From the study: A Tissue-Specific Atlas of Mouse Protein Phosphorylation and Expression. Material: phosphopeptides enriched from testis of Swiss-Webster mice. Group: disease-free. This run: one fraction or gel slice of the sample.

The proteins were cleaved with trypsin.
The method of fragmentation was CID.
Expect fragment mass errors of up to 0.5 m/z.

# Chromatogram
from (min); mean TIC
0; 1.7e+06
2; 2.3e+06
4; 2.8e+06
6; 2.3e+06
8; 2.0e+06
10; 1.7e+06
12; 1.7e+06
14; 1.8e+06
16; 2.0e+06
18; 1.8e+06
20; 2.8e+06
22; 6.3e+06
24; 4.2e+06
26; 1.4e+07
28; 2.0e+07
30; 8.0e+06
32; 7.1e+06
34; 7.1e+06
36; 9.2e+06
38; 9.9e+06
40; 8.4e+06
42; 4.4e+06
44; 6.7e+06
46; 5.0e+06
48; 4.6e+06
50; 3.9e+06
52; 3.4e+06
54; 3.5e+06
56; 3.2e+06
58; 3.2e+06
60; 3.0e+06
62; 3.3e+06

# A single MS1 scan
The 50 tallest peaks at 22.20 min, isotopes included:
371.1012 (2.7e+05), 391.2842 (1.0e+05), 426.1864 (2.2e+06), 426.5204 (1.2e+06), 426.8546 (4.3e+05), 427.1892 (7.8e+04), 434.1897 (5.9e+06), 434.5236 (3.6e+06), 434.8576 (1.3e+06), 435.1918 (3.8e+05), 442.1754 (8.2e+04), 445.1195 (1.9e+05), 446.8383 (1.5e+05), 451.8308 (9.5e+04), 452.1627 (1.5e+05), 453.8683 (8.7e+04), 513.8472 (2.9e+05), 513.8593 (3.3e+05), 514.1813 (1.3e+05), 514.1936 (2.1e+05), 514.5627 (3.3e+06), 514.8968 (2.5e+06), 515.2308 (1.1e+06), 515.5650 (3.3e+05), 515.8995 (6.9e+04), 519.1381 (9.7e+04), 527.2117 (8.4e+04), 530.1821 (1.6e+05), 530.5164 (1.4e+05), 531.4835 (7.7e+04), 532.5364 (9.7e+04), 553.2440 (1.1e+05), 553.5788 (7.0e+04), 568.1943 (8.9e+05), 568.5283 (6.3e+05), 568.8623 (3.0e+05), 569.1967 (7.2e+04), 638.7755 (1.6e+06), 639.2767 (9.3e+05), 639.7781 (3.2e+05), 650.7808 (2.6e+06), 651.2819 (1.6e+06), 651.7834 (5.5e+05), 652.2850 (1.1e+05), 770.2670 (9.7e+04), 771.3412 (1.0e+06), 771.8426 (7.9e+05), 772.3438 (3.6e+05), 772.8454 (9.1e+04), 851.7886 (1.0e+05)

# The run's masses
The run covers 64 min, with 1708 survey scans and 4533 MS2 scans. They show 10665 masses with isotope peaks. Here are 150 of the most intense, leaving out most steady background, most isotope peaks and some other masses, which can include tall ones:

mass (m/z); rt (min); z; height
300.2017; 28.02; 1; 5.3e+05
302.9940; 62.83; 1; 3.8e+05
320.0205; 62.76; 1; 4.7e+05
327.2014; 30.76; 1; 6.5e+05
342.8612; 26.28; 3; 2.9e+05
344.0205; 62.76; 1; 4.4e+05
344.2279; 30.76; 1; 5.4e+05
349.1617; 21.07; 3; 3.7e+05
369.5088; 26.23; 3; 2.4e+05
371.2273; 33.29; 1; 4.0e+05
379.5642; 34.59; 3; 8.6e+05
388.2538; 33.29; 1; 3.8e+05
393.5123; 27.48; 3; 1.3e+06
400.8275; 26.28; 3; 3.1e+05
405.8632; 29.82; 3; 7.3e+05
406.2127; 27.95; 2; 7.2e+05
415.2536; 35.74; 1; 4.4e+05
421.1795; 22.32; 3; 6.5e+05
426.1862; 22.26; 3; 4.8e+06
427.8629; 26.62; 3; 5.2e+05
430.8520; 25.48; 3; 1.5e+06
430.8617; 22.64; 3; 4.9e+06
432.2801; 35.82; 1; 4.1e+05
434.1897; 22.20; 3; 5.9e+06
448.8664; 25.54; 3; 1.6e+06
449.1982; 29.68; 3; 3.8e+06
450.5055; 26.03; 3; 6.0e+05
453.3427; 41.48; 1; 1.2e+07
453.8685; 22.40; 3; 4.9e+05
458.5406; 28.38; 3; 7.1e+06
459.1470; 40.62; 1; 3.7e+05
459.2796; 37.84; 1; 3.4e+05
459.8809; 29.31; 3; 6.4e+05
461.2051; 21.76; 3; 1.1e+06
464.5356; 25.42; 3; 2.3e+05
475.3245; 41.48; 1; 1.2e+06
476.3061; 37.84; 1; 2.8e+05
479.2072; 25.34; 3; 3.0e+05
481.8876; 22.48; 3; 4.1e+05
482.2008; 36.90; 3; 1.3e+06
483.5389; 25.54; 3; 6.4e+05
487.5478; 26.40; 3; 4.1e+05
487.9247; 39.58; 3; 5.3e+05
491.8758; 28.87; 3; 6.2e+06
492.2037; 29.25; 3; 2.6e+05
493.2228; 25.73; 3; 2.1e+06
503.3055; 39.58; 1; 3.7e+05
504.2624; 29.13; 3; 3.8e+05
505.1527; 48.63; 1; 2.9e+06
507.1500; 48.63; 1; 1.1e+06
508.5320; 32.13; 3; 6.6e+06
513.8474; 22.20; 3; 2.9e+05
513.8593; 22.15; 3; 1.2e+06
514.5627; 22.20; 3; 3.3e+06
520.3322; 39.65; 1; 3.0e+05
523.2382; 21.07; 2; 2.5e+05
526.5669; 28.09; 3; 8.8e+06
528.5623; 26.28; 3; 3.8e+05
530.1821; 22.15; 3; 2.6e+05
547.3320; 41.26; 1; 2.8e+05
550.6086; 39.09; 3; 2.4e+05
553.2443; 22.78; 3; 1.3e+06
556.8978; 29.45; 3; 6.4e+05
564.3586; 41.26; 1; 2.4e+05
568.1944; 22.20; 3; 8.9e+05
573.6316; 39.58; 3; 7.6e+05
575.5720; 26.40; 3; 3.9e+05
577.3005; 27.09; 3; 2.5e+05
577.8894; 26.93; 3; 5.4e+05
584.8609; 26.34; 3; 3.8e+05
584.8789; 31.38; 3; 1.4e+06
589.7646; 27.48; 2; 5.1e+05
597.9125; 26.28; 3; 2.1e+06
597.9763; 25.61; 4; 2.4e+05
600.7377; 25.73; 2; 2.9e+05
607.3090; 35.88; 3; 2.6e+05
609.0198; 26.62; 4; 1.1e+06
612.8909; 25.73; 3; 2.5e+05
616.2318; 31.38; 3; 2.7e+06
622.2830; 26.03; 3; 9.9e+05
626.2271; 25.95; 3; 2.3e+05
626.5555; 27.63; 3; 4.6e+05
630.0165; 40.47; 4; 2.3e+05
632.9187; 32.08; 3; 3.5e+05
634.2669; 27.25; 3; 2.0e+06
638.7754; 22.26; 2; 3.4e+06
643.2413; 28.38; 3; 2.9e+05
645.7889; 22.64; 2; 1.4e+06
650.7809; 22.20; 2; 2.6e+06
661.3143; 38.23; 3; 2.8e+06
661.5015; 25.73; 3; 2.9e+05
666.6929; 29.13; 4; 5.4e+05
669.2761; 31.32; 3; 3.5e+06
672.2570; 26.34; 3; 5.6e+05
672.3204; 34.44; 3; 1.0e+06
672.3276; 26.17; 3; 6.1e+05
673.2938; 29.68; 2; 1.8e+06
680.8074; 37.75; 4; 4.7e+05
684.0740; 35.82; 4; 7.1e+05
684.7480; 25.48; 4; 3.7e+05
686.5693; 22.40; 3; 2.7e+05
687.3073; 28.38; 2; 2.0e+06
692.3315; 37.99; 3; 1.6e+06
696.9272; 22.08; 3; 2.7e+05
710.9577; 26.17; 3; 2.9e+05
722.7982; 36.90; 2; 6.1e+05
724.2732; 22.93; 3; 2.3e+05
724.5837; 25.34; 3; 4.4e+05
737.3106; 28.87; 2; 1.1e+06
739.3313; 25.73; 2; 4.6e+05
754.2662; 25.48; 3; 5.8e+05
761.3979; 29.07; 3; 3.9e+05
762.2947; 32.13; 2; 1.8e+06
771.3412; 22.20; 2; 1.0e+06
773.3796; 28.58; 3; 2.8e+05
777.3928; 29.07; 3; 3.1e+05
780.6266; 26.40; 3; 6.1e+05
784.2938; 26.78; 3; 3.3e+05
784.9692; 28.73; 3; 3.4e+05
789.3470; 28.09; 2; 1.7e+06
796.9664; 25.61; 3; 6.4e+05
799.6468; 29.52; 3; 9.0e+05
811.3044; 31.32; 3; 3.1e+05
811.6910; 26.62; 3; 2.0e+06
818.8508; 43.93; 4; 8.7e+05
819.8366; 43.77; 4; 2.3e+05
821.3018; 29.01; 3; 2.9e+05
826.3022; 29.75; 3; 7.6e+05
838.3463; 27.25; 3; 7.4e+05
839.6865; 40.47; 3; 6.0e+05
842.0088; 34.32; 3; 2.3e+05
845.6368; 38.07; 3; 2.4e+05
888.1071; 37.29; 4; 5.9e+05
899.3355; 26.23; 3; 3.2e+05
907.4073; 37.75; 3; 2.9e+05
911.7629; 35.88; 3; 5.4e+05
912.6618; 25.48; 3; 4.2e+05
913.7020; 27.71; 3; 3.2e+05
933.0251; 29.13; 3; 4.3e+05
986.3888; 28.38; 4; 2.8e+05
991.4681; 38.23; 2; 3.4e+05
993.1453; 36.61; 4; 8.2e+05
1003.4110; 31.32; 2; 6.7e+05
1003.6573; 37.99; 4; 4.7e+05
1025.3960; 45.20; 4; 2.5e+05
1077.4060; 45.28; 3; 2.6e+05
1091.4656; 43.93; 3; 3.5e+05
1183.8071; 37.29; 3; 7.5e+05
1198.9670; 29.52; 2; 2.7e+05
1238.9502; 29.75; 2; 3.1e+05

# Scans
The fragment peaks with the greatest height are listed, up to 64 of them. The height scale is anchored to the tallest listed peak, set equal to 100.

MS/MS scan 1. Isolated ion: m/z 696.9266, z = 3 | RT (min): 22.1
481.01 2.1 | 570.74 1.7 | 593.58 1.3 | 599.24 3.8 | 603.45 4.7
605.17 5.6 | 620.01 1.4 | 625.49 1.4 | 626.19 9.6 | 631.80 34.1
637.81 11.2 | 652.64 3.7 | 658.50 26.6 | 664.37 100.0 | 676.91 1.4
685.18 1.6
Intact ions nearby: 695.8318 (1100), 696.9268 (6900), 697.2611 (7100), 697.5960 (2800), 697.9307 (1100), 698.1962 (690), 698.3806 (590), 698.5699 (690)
Ion assignments: 481.01 [y8^2] | 603.45 [y14^3]
Top hit: GGS[+79.9663]GYHS[+79.9663]RS[+79.9663]PTRQESSR - 10%; or GGS[+79.9663]GYHSRS[+79.9663]PTRQES[+79.9663]SR - 10%; or GGS[+79.9663]GYHSRS[+79.9663]PTRQESS[+79.9663]R - 10%
Localization is not certain.
From: Serine/arginine repetitive matrix protein 2 (Srrm2, Q8BTI8), if the peptide is right

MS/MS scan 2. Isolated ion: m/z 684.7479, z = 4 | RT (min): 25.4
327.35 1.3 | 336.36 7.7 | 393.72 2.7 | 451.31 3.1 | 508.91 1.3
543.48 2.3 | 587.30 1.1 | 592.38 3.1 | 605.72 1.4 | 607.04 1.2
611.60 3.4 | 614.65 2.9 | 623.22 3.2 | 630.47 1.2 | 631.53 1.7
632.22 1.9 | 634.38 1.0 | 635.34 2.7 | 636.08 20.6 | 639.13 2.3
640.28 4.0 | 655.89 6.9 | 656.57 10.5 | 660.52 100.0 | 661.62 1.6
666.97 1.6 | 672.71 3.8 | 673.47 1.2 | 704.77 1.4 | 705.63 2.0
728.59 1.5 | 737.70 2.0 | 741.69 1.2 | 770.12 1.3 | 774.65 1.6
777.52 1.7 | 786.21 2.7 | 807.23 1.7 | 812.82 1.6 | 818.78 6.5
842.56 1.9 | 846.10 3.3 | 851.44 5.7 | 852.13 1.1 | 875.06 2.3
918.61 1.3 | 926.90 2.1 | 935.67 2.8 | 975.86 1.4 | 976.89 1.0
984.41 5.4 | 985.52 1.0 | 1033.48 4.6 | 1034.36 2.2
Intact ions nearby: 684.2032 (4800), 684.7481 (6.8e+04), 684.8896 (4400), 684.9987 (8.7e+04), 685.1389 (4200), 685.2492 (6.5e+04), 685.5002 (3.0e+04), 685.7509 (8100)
Ion assignments: 336.36 [y5^2] | 393.72 [y6^2] | 451.31 [y7^2] | 543.48 [y9-H3PO4^2] | 592.38 [y9^2] | 623.22 [b6] | 636.08 [b11^2] | 656.57 [b17-H3PO4^3] | 660.52 [precursor-H3PO4^4] | 786.21 [y6] | 926.90 [b16-H3PO4^2] | 984.41 [b17-H3PO4^2] | 1033.48 [b17^2]
Top hit: IADEGHPRNS[+79.9663]NS[+79.9663]DS[+79.9663]DDDERPNR - 85%
From: RNA polymerase-associated protein CTR9 homolog (Ctr9, Q62018)

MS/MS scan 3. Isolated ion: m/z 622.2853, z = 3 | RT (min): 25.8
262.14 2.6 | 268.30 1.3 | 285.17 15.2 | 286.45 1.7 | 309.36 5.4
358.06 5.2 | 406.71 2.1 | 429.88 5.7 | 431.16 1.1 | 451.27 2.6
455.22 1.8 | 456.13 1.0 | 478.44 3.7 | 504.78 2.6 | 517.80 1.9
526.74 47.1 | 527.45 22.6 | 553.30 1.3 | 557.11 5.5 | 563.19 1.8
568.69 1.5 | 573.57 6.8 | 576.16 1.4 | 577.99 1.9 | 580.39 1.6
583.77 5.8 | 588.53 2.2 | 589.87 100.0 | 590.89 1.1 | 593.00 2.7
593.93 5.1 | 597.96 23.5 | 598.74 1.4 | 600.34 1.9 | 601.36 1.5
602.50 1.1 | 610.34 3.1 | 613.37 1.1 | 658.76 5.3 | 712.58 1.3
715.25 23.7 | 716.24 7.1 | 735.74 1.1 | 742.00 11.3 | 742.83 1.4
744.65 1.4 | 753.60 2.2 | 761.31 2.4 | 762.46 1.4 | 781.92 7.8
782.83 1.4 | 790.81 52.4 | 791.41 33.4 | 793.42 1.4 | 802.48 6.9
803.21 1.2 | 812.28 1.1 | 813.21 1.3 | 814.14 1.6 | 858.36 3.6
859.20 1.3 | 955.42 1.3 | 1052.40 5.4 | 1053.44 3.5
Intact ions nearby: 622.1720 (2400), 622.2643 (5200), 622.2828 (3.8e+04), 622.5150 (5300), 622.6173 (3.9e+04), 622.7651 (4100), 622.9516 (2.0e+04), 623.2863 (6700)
Ion assignments: 262.14 [y2] | 285.17 [b2] | 358.06 [b6-H3PO4^2] | 406.71 [b7-H3PO4^2] | 429.88 [y8^2] | 451.27 [b4-H3PO4] | 478.44 [y9^2] | 526.74 [y10^2] | 589.87 [precursor-H3PO4^3] | 658.76 [y12^2] | 715.25 [b6-H3PO4] | 716.24 [b6-H3PO4 iso1] | 742.00 [y14-H3PO4^2 or y13^2] | 753.60 [b14-H3PO4^2] | 761.31 [y7] | 762.46 [y7 iso1] | 781.92 [y14-H2O^2] | 790.81 [y14^2] | 802.48 [b14^2] | 858.36 [y8] | 859.20 [y8 iso1] | 1052.40 [y10] | 1053.44 [y10 iso1]
Top hit: RKPS[+79.9663]PS[+79.9663]PPPPTATESR - 99%
From: SWI/SNF complex subunit SMARCC1 (Smarcc1, P97496)

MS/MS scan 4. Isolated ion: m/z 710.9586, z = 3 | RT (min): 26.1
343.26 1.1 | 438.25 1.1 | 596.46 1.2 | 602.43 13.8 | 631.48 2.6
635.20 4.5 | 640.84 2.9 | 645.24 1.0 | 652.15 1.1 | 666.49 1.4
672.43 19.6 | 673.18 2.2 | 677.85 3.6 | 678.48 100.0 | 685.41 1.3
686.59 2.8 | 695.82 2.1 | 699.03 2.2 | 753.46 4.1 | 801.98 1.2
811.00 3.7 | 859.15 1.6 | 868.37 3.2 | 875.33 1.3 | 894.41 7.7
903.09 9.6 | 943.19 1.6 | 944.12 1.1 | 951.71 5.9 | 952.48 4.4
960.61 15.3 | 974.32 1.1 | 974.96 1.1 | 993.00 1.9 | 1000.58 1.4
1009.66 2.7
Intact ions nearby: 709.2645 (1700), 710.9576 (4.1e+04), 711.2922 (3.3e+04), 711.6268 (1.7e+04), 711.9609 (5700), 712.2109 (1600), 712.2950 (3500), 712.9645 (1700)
Ion assignments: 602.43 [y16-H3PO4^3] | 631.48 [y11^2] | 635.20 [y16^3] | 640.84 [y17-H3PO4^3] | 678.48 [precursor-H3PO4^3] | 695.82 [y12^2] | 753.46 [y13^2] | 811.00 [y14^2] | 868.37 [y15^2] | 903.09 [y16-H3PO4^2] | 960.61 [y17-H3PO4^2] | 1009.66 [y17^2]
Top hit: IDS[+79.9663]DDDEEKEGDEEKVAK - 99%
From: Protein IWS1 homolog (Iws1, Q8C1D8)

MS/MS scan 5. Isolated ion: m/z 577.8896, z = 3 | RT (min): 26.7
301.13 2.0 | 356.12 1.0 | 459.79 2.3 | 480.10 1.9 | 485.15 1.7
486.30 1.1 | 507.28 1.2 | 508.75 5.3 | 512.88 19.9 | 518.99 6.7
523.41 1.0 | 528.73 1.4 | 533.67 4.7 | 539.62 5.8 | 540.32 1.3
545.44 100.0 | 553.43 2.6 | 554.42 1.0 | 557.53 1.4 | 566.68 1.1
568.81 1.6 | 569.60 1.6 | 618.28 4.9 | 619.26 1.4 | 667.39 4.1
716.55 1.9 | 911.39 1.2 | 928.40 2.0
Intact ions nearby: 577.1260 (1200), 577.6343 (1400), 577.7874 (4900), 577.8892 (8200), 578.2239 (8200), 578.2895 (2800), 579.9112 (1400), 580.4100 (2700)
Ion assignments: 508.75 [b7-H3PO4^2] | 545.44 [precursor-H3PO4^3] | 618.28 [y5] | 619.26 [y5 iso1] | 667.39 [y10-H3PO4^2]
Top hit: YHS[+79.9663]RS[+79.9663]RS[+79.9663]PQAFR - 30%
From: E3 ubiquitin-protein ligase RBBP6 (Rbbp6, P97868), if the peptide is right

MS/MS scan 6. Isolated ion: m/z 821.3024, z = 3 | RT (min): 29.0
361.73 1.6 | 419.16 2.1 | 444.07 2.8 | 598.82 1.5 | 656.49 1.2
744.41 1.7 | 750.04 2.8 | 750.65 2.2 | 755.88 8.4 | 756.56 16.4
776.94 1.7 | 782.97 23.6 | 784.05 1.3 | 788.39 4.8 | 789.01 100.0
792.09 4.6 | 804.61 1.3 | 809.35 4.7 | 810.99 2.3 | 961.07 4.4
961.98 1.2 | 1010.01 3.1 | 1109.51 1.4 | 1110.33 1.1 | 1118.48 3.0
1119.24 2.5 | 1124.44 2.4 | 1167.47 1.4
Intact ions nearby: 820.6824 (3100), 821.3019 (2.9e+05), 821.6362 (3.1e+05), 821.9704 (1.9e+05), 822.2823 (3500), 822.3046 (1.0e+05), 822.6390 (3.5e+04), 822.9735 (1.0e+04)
Ion assignments: 444.07 [b4] | 755.88 [b12^2] | 789.01 [precursor-H3PO4^3] | 961.07 [y15-H3PO4^2] | 1010.01 [y15^2] | 1118.48 [y18-H3PO4^2]
Top hit: KSLDS[+79.9663]DES[+79.9663]EDEDDDYQQKR - 85%
From: 28 kDa heat- and acid-stable phosphoprotein (Pdap1, Q3UHX2)

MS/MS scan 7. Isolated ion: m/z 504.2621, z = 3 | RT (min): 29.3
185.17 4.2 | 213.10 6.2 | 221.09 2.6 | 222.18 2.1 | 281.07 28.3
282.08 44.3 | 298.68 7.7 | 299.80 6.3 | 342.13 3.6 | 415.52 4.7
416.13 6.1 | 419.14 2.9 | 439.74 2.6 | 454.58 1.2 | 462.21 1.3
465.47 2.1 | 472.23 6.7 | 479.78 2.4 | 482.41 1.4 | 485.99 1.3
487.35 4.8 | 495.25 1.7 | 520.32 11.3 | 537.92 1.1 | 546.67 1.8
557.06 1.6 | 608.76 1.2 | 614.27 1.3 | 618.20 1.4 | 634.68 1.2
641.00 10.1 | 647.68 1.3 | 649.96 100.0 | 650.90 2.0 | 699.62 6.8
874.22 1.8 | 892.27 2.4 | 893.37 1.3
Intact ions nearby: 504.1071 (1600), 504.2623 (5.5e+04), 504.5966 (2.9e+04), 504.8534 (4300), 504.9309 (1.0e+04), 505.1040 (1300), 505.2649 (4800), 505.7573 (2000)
Ion assignments: 185.17 [a2] | 213.10 [b2] | 419.14 [y4] | 487.35 [b9-H2O^2] | 520.32 [y5] | 641.00 [y12-H2O^2] | 649.96 [y12^2] | 699.62 [y13^2] | 892.27 [b8] | 893.37 [b8 iso1]
Top hit: IVADKDYSVTANSK - 99%
From: L-lactate dehydrogenase B chain (Ldhb, P16125)

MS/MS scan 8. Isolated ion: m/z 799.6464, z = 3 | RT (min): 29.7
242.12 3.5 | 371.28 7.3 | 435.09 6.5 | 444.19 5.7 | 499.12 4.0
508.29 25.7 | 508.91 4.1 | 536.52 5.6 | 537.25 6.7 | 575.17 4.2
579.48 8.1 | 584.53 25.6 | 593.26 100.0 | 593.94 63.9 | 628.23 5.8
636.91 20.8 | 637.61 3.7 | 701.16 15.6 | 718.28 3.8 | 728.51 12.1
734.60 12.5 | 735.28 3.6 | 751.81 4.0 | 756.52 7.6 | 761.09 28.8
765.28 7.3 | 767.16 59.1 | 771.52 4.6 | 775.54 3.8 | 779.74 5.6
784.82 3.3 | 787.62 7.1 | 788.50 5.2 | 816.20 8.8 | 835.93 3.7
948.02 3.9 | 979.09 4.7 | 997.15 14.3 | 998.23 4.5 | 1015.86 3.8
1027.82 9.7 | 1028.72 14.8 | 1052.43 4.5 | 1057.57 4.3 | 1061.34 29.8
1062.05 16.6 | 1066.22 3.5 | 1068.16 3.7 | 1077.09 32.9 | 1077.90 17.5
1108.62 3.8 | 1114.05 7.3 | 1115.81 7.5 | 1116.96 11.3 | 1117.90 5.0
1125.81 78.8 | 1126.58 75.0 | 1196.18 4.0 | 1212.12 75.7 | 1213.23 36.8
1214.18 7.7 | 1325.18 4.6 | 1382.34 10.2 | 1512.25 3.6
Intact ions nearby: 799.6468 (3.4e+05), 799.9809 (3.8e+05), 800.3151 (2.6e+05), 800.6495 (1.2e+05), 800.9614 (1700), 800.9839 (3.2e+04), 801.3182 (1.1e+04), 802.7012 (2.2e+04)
Ion assignments: 242.12 [b2] | 371.28 [b3] | 499.12 [b4] | 508.29 [b8^2] | 593.26 [b10^2] | 628.23 [b5] | 636.91 [b11^2] | 701.16 [y5] | 765.28 [b13^2] | 767.16 [precursor-H3PO4^3] | 948.02 [b16-H3PO4^2] | 979.09 [y7-H2O] | 997.15 [y7] | 998.23 [y7 iso1] | 1052.43 [b17-H2O^2] | 1061.34 [b17^2] | 1077.09 [b18-H3PO4^2] | 1116.96 [b18-H2O^2] | 1125.81 [b18^2] | 1212.12 [y9] | 1213.23 [y9 iso1] | 1325.18 [y10] | 1382.34 [y11]
Top hit: KLEKEEEEGISQES[+79.9663]S[+79.9663]EEEQ - 95%
From: High mobility group protein HMG-I/HMG-Y (Hmga1, P17095)

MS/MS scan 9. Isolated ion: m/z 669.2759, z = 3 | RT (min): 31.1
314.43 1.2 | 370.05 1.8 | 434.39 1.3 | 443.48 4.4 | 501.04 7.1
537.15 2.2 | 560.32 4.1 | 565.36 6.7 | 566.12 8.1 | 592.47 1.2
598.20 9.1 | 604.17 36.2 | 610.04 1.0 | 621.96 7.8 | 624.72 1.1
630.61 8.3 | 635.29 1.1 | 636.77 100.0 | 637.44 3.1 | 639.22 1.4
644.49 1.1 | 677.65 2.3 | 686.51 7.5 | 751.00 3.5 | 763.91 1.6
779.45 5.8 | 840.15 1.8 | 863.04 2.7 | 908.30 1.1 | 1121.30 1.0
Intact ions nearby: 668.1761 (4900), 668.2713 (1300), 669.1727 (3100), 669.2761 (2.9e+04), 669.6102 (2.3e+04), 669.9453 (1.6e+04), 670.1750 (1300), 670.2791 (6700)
Ion assignments: 443.48 [y7^2] | 537.15 [b6-H3PO4] | 565.36 [y9^2] | 621.96 [y10^2] | 636.77 [precursor-H3PO4^3] | 686.51 [y11^2] | 751.00 [y12^2] | 863.04 [y14^2] | 908.30 [b9-H3PO4] | 1121.30 [b10]
Top hit: GGS[+79.9663]S[+79.9663]GEELEDEEPVKKR - 99%
From: Hepatoma-derived growth factor-related protein 2 (Hdgfl2, Q3UMU9)

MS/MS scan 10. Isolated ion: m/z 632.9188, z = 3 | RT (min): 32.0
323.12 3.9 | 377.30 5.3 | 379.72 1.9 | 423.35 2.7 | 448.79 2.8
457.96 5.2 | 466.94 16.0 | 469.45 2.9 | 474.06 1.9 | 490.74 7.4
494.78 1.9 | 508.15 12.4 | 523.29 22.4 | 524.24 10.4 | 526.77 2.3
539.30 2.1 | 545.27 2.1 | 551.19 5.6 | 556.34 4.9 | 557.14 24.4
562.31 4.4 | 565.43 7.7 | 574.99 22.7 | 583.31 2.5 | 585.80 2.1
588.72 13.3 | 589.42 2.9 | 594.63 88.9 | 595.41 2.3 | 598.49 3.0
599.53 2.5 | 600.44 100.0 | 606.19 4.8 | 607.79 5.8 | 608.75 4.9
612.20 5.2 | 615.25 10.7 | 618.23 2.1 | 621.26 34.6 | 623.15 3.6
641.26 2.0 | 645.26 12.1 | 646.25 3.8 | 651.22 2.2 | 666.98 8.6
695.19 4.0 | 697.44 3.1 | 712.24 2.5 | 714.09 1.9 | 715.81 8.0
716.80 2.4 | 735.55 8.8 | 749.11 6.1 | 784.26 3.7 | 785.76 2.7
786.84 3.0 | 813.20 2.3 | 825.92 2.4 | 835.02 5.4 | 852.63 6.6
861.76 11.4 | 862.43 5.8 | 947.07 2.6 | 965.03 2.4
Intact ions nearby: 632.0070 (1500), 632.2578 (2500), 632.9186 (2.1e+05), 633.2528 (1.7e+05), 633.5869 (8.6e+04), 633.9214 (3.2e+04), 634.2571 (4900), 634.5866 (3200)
Ion assignments: 466.94 [y8^2] | 508.15 [y4] | 523.29 [y13^3] | 557.14 [y14^3] | 574.99 [y10^2 or b15^3] | 594.63 [y15^3] | 600.44 [precursor-H3PO4^3] | 645.26 [y5] | 651.22 [b6-H3PO4] | 666.98 [y12-H3PO4^2] | 715.81 [y12^2] | 735.55 [y13-H3PO4^2] | 749.11 [b6] | 784.26 [y13^2] | 861.76 [b15^2]
Top hit: DLTHS[+79.9663]DSESSLHMSDR - 55%; or DLTHSDSES[+79.9663]SLHMSDR - 25%; or DLTHSDS[+79.9663]ESSLHMSDR - 15%; or DLTHSDSESS[+79.9663]LHMSDR - 5%
Localization is not certain.
From: Stromal interaction molecule 1 (Stim1, P70302)

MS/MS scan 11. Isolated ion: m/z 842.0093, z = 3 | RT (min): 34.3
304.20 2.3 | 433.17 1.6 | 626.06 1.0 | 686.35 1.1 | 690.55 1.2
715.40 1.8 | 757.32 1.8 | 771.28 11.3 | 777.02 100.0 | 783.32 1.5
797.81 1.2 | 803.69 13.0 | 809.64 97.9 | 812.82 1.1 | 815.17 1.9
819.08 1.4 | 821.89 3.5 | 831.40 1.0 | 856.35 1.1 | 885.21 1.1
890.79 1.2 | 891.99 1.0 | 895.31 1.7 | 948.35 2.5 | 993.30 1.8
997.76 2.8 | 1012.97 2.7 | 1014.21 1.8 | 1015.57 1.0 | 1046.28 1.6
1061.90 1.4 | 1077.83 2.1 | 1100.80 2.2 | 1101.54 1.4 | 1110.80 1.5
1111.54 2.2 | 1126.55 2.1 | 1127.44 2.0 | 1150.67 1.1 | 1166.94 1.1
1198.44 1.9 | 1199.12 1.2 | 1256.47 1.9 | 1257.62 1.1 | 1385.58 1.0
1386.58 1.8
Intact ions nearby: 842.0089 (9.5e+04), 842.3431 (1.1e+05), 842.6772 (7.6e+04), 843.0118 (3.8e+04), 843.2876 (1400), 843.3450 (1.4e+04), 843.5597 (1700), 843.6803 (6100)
Ion assignments: 304.20 [y2] | 771.28 [y12-H3PO4^2] | 809.64 [precursor-H3PO4^3] | 821.89 [b15^2] | 997.76 [b18-H3PO4^2] | 1077.83 [y17^2] | 1126.55 [b20-H3PO4^2]
Top hit: KGGQSNEALELEEKES[+79.9663]S[+79.9663]DEER - 99%
From: Small integral membrane protein 24 (Smim24, Q0VG18)

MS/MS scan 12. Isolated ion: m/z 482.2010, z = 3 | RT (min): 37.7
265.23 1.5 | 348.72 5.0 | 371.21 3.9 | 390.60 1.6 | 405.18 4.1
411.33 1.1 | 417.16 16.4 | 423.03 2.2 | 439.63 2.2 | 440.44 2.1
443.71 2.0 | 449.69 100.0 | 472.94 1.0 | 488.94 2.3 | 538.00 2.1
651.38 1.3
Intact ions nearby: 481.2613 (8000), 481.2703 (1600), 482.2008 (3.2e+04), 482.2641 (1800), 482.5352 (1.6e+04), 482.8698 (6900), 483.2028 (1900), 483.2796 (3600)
Ion assignments: 348.72 [b5-H3PO4^2] | 371.21 [y3] | 405.18 [b6-H3PO4^2] | 449.69 [precursor-H3PO4^3] | 488.94 [b7-H3PO4^2] | 651.38 [y5]
Top hit: RRS[+79.9663]FS[+79.9663]IS[+79.9663]PVR - 85%
From: Protein SON (Son, Q9QX47)

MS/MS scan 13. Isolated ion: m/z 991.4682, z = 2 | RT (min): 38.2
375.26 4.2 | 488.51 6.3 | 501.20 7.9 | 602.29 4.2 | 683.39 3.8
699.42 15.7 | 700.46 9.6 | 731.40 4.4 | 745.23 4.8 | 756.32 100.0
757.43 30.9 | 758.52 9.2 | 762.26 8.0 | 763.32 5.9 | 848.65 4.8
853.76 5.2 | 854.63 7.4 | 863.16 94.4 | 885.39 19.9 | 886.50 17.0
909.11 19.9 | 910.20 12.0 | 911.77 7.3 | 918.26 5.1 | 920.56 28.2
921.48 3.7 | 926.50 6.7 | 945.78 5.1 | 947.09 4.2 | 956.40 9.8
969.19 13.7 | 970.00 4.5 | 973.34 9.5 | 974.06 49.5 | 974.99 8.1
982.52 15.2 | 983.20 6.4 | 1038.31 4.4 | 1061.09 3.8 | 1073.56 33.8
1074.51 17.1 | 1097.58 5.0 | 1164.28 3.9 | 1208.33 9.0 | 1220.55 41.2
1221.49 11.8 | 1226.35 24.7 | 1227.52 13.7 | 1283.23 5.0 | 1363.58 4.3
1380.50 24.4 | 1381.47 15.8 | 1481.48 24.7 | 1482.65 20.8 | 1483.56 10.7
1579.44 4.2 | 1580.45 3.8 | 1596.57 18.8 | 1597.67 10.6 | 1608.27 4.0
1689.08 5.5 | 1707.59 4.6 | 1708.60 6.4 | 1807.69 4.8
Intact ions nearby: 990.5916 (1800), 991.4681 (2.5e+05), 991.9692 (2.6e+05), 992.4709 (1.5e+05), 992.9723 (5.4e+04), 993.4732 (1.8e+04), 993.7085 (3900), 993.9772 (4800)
Ion assignments: 375.26 [y3] | 501.20 [b5] | 602.29 [y5] | 699.42 [y6] | 745.23 [b7-NH3] | 756.32 [y7] | 757.43 [y7 iso1] | 762.26 [b7] | 863.16 [y15^2] | 885.39 [y8] | 909.11 [b8] | 910.20 [b8 iso1] | 920.56 [y16^2] | 956.40 [y17^2] | 982.52 [precursor-H2O^2] | 1073.56 [y10] | 1074.51 [y10 iso1] | 1208.33 [b11-H2O] | 1220.55 [y11] | 1221.49 [y11 iso1] | 1226.35 [b11] | 1227.52 [b11 iso1] | 1380.50 [y12 or b13] | 1481.48 [y13] | 1482.65 [y13 iso1] | 1596.57 [y14] | 1597.67 [y14 iso1] | 1807.69 [b17]
Top hit: AADKDTC[+57.0215]FSTEGPNLVTR - 99%
From: Albumin (Alb, P07724)

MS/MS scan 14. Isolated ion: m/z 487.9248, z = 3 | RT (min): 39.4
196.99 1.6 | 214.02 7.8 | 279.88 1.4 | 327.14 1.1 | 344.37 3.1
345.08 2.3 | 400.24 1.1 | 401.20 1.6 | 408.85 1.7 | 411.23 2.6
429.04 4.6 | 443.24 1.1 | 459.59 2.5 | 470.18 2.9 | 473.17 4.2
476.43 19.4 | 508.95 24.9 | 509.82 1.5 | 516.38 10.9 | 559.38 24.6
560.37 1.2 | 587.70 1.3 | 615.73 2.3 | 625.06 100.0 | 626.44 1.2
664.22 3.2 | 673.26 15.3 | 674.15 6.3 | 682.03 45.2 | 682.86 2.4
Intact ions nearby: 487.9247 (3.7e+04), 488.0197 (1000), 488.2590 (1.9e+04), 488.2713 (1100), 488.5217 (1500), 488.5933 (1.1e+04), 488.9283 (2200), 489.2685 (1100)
Ion assignments: 214.02 [b2] | 344.37 [y6^2] | 345.08 [b3] | 473.17 [y8^2] | 508.95 [y9^2] | 559.38 [y10^2] | 625.06 [y11^2] | 673.26 [y12-H2O^2 or y12-NH3^2] | 682.03 [y12^2]
Top hit: VNMTAEEEGLLKK - 99%
From: L-lactate dehydrogenase C chain (Ldhc, P00342)

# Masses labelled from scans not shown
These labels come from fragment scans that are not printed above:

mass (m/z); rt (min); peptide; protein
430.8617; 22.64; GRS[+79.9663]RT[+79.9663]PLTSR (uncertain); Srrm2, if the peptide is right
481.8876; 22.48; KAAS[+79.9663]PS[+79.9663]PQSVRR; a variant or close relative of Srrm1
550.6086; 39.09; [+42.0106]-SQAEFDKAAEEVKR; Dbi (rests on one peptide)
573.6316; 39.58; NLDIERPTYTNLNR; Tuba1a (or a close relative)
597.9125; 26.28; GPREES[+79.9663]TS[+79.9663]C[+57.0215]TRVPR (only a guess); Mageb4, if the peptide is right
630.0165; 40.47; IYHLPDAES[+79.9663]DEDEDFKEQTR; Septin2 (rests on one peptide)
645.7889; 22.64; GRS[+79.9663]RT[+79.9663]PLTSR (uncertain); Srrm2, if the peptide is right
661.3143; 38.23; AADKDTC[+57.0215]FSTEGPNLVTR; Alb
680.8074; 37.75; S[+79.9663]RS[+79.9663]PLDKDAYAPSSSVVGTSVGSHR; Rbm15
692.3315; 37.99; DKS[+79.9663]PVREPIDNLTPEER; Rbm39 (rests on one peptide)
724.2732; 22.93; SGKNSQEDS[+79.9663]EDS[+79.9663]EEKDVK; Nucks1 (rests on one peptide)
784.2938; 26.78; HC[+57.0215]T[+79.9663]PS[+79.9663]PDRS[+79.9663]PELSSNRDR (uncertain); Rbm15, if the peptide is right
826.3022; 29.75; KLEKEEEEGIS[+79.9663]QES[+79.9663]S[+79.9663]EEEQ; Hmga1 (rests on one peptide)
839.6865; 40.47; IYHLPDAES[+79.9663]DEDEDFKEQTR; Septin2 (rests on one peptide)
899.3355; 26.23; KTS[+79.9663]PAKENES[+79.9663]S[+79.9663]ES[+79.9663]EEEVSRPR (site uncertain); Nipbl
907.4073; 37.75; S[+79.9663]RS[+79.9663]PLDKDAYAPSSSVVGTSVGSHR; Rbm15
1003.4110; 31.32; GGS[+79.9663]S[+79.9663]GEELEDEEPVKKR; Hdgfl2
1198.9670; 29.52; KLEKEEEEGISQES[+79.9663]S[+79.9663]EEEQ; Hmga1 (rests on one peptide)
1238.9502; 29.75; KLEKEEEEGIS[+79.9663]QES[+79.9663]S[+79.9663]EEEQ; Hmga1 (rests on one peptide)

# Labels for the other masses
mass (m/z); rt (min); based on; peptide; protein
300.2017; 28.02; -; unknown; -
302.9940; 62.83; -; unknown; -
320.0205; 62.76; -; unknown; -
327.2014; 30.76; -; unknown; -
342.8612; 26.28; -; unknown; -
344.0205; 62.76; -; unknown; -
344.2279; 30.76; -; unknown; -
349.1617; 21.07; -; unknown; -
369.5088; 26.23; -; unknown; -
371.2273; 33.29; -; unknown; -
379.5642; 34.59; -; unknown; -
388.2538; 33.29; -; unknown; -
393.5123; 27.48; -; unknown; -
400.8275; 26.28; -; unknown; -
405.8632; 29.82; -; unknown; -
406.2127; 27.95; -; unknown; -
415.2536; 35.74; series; likely an ethoxylated polymer, one of a series 44.026 Da apart in neutral mass; -
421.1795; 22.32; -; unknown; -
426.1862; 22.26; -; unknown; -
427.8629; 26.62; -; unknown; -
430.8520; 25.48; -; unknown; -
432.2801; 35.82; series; likely an ethoxylated polymer, one of a series 44.026 Da apart in neutral mass; -
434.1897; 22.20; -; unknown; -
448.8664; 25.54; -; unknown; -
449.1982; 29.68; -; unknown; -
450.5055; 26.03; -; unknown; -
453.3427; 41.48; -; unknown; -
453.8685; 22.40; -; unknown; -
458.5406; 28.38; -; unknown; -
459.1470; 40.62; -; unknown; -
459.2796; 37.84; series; likely an ethoxylated polymer, one of a series 44.026 Da apart in neutral mass; -
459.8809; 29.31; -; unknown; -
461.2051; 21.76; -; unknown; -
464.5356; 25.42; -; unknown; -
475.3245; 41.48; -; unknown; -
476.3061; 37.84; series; likely an ethoxylated polymer, one of a series 44.026 Da apart in neutral mass; -
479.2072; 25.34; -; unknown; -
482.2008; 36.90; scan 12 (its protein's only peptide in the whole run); RRS[+79.9663]FS[+79.9663]IS[+79.9663]PVR; Son (rests on one peptide)
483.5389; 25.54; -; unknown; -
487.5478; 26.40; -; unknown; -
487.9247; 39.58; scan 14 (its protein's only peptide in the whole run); VNMTAEEEGLLKK; Ldhc (rests on one peptide)
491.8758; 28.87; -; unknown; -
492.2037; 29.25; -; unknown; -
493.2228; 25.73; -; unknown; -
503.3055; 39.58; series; likely an ethoxylated polymer, one of a series 44.026 Da apart in neutral mass; -
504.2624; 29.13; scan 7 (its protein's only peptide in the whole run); IVADKDYSVTANSK; Ldhb (rests on one peptide)
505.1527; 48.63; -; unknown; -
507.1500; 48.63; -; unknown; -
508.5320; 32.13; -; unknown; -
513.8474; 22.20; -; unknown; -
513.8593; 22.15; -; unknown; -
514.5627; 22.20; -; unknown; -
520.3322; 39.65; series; likely an ethoxylated polymer, one of a series 44.026 Da apart in neutral mass; -
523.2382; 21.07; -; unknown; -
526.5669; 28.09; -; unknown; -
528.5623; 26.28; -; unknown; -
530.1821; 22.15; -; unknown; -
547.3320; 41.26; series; likely an ethoxylated polymer, one of a series 44.026 Da apart in neutral mass; -
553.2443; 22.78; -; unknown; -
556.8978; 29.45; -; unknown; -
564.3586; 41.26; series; likely an ethoxylated polymer, one of a series 44.026 Da apart in neutral mass; -
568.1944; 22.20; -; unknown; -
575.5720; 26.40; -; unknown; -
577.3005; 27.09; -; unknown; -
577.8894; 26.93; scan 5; YHS[+79.9663]RS[+79.9663]RS[+79.9663]PQAFR (only a guess); Rbbp6, if the peptide is right
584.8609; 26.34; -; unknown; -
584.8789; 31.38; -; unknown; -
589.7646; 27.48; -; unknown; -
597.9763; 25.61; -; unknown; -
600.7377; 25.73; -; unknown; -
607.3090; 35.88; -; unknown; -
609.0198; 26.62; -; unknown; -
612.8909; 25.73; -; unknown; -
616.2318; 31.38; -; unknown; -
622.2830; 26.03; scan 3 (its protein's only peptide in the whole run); RKPS[+79.9663]PS[+79.9663]PPPPTATESR; Smarcc1 (rests on one peptide)
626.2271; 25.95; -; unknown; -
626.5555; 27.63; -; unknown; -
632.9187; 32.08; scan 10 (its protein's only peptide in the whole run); DLTHS[+79.9663]DSESSLHMSDR (site uncertain); Stim1 (rests on one peptide)
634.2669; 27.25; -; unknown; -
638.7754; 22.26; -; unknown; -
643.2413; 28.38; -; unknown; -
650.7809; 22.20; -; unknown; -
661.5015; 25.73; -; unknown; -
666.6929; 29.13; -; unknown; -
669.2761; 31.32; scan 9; GGS[+79.9663]S[+79.9663]GEELEDEEPVKKR; Hdgfl2
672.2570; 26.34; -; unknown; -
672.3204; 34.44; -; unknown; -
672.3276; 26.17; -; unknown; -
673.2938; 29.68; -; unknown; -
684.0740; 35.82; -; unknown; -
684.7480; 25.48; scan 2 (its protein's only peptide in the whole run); IADEGHPRNS[+79.9663]NS[+79.9663]DS[+79.9663]DDDERPNR; Ctr9 (rests on one peptide)
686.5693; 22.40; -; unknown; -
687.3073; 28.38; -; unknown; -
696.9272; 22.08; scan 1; GGS[+79.9663]GYHS[+79.9663]RS[+79.9663]PTRQESSR (only a guess); Srrm2, if the peptide is right
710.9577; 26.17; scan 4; IDS[+79.9663]DDDEEKEGDEEKVAK; Iws1
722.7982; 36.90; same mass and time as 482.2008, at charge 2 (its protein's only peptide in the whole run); RRS[+79.9663]FS[+79.9663]IS[+79.9663]PVR; Son (rests on one peptide)
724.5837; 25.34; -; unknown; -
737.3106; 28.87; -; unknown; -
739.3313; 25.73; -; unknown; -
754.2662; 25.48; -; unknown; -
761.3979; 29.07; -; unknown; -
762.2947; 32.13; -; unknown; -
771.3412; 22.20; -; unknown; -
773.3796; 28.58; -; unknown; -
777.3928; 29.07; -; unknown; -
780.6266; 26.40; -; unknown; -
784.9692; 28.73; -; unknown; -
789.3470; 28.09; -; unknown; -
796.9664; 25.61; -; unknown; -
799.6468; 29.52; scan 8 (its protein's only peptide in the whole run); KLEKEEEEGISQES[+79.9663]S[+79.9663]EEEQ; Hmga1 (rests on one peptide)
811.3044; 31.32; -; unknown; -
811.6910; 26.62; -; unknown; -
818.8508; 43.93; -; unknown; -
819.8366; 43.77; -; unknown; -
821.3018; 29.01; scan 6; KSLDS[+79.9663]DES[+79.9663]EDEDDDYQQKR; Pdap1
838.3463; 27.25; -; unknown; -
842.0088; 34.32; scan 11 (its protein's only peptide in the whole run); KGGQSNEALELEEKES[+79.9663]S[+79.9663]DEER; Smim24 (rests on one peptide)
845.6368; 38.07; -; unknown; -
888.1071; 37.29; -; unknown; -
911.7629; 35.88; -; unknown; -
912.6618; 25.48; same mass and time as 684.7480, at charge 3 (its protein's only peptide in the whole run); IADEGHPRNS[+79.9663]NS[+79.9663]DS[+79.9663]DDDERPNR; Ctr9 (rests on one peptide)
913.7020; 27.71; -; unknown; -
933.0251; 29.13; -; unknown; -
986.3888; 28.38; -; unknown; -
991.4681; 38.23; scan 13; AADKDTC[+57.0215]FSTEGPNLVTR; Alb
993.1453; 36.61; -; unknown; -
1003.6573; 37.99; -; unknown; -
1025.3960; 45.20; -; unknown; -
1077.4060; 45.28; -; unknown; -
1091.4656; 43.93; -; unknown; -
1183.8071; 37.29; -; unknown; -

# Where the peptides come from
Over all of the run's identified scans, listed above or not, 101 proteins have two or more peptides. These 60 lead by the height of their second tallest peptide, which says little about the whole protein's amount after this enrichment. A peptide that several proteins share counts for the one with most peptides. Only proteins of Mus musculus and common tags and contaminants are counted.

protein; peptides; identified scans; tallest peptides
Serine/arginine repetitive matrix protein 2 (Srrm2, Q8BTI8); 18; 22; 1.4e+06 1.3e+06 2.9e+05
Serine/arginine repetitive matrix protein 1 (Srrm1, Q52KI8); 13; 17; 4.6e+05 4.1e+05 2.0e+05
RNA-binding protein 15 (Rbm15, Q0VBL3); 2; 3; 3.3e+05 2.9e+05
Albumin (Alb, P07724); 8; 11; 2.8e+06 2.1e+05 2.0e+04
Hemoglobin subunit beta-1 (Hbb-b1, P02088); 5; 8; 8.6e+05 2.1e+05 1.8e+04
Heat shock protein HSP 90-alpha (Hsp90aa1, P07901); 6; 9; 2.4e+05 2.0e+05 9.1e+04
Heat shock cognate 71 kDa protein (Hspa8, P63017); 4; 5; 2.5e+05 1.4e+05 1.3e+05
Protein phosphatase inhibitor 2 (Ppp1r2, Q9DCL8); 2; 5; 1.2e+06 1.4e+05
Microfibrillar-associated protein 1A (Mfap1a, C0HKD8); 4; 7; 5.9e+05 1.1e+05 1.4e+04
Vimentin (Vim, P20152); 2; 5; 1.5e+05 1.1e+05
Heterogeneous nuclear ribonucleoprotein U (Hnrnpu, Q8VEK3); 3; 8; 1.5e+05 1.0e+05 5.1e+04
Serotransferrin (Tf, Q921I1); 3; 4; 1.2e+05 9.5e+04 1.6e+04
Protein IWS1 homolog (Iws1, Q8C1D8); 3; 3; 2.9e+05 8.2e+04 5.0e+04
Heat shock-related 70 kDa protein 2 (Hspa2, P17156); 2; 3; 7.4e+04 7.0e+04
E3 ubiquitin-protein ligase RBBP6 (Rbbp6, P97868); 2; 2; 5.4e+05 6.9e+04
Ubiquitin carboxyl-terminal hydrolase isozyme L1 (Uchl1, Q9R0P9); 3; 3; 9.5e+04 5.5e+04 1.8e+04
Endoplasmin (Hsp90b1, P08113); 5; 6; 1.4e+05 5.2e+04 1.3e+04
Tubulin alpha-1A chain (Tuba1a, P68369) (or a close relative); 2; 3; 7.6e+05 4.8e+04
Protein AATF (Aatf, Q9JKX4); 2; 4; 7.4e+04 4.7e+04
Fructose-bisphosphate aldolase A (Aldoa, P05064); 2; 4; 8.6e+04 4.6e+04
Endoplasmic reticulum chaperone BiP (Hspa5, P20029); 2; 2; 2.7e+05 4.5e+04
PC4 and SFRS1-interacting protein (Psip1, Q99JF8); 4; 7; 6.8e+04 3.3e+04 2.3e+04
14-3-3 protein zeta/delta (Ywhaz, P63101); 2; 3; 1.7e+05 3.3e+04
Peptidyl-prolyl cis-trans isomerase A (Ppia, P17742); 2; 3; 3.1e+04 3.1e+04
Hypoxia up-regulated protein 1 (Hyou1, Q9JKR6); 2; 2; 8.4e+04 3.1e+04
Aldehyde dehydrogenase 1A1 (Aldh1a1, P24549); 4; 4; 3.6e+04 3.0e+04 2.8e+04
Alpha-2-HS-glycoprotein (Ahsg, P29699); 3; 4; 4.9e+04 2.9e+04 0
Melanoma-associated antigen B4 (Mageb4, A2A9R3); 2; 3; 2.1e+06 2.9e+04
Tubulin beta-4B chain (Tubb4b, P68372) (or a close relative); 3; 4; 1.5e+05 2.8e+04 8900
Calmodulin-1 (Calm1, P0DP26); 2; 4; 8.7e+04 2.6e+04
Pre-mRNA-splicing factor 38A (Prpf38a, Q4FK66); 2; 2; 4.6e+04 2.6e+04
Nucleolin (Ncl, P09405); 6; 6; 1.5e+05 2.4e+04 2.0e+04
Bcl-2-associated transcription factor 1 (Bclaf1, Q8K019); 2; 2; 3.5e+04 2.4e+04
Prostaglandin E synthase 3 (Ptges3, Q9R0Q7); 4; 7; 2.7e+04 2.1e+04 1.8e+04
Band 4.1-like protein 2 (Epb41l2, O70318); 4; 4; 3.4e+04 2.1e+04 7200
Nipped-B-like protein (Nipbl, Q6KCD5); 2; 2; 3.2e+05 2.0e+04
Trifunctional enzyme subunit alpha, mitochondrial (Hadha, Q8BMS1); 3; 3; 2.1e+04 1.9e+04 6100
Nuclear autoantigenic sperm protein (Nasp, Q99MD9); 2; 3; 1.2e+05 1.8e+04
Peroxiredoxin-6 (Prdx6, O08709); 3; 5; 7.2e+04 1.7e+04 7900
Tubulin beta-5 chain (Tubb5, P99024); 2; 3; 2.6e+04 1.7e+04
Cleavage and polyadenylation specificity factor subunit 2 (Cpsf2, O35218); 2; 3; 1.4e+05 1.6e+04
Serpin H1 (Serpinh1, P19324); 2; 3; 2.8e+04 1.6e+04
Poly [ADP-ribose] polymerase 1 (Parp1, P11103); 2; 2; 3.3e+04 1.6e+04
Serine protease inhibitor A3K (Serpina3k, P07759); 2; 3; 2.2e+05 1.5e+04
Small ribosomal subunit protein uS5 (Rps2, P25444); 2; 2; 3.4e+04 1.5e+04
Pre-mRNA 3'-end-processing factor FIP1 (Fip1l1, Q9D824); 4; 4; 6.9e+04 1.4e+04 0
T-complex protein 1 subunit zeta (Cct6a, P80317); 2; 2; 5.1e+04 1.4e+04
Mesencephalic astrocyte-derived neurotrophic factor (Manf, Q9CXI5); 2; 2; 2.2e+04 1.3e+04
AP-3 complex subunit delta-1 (Ap3d1, O54774); 2; 4; 4.6e+04 1.2e+04
Piwi-like protein 1 (Piwil1, Q9JMB7); 2; 2; 1.4e+04 1.2e+04
Elongation factor 2 (Eef2, P58252); 2; 2; 2.0e+04 1.2e+04
MICOS complex subunit Mic60 (Immt, Q8CAQ8); 2; 2; 1.3e+04 1.2e+04
T-complex protein 1 subunit theta (Cct8, P42932); 2; 2; 3.4e+04 1.2e+04
Serine and arginine-rich splicing factor 11 (Srsf11, F6RDI8); 2; 2; 7.7e+04 1.2e+04
THO complex subunit 5 homolog (Thoc5, Q8BKT7); 2; 4; 4.5e+04 1.1e+04
Actin, aortic smooth muscle (Acta2, P62737) (or a close relative); 2; 3; 5.3e+04 1.1e+04
Transketolase (Tkt, P40142); 2; 2; 2.6e+04 1.1e+04
Pericentriolar material 1 protein (Pcm1, Q9R0L6); 2; 2; 1.6e+04 1.1e+04
Cytochrome b-c1 complex subunit 2, mitochondrial (Uqcrc2, Q9DB77); 2; 2; 3.2e+04 1.1e+04
Y-box-binding protein 2 (Ybx2, Q9Z2C8); 2; 2; 5.8e+04 1.1e+04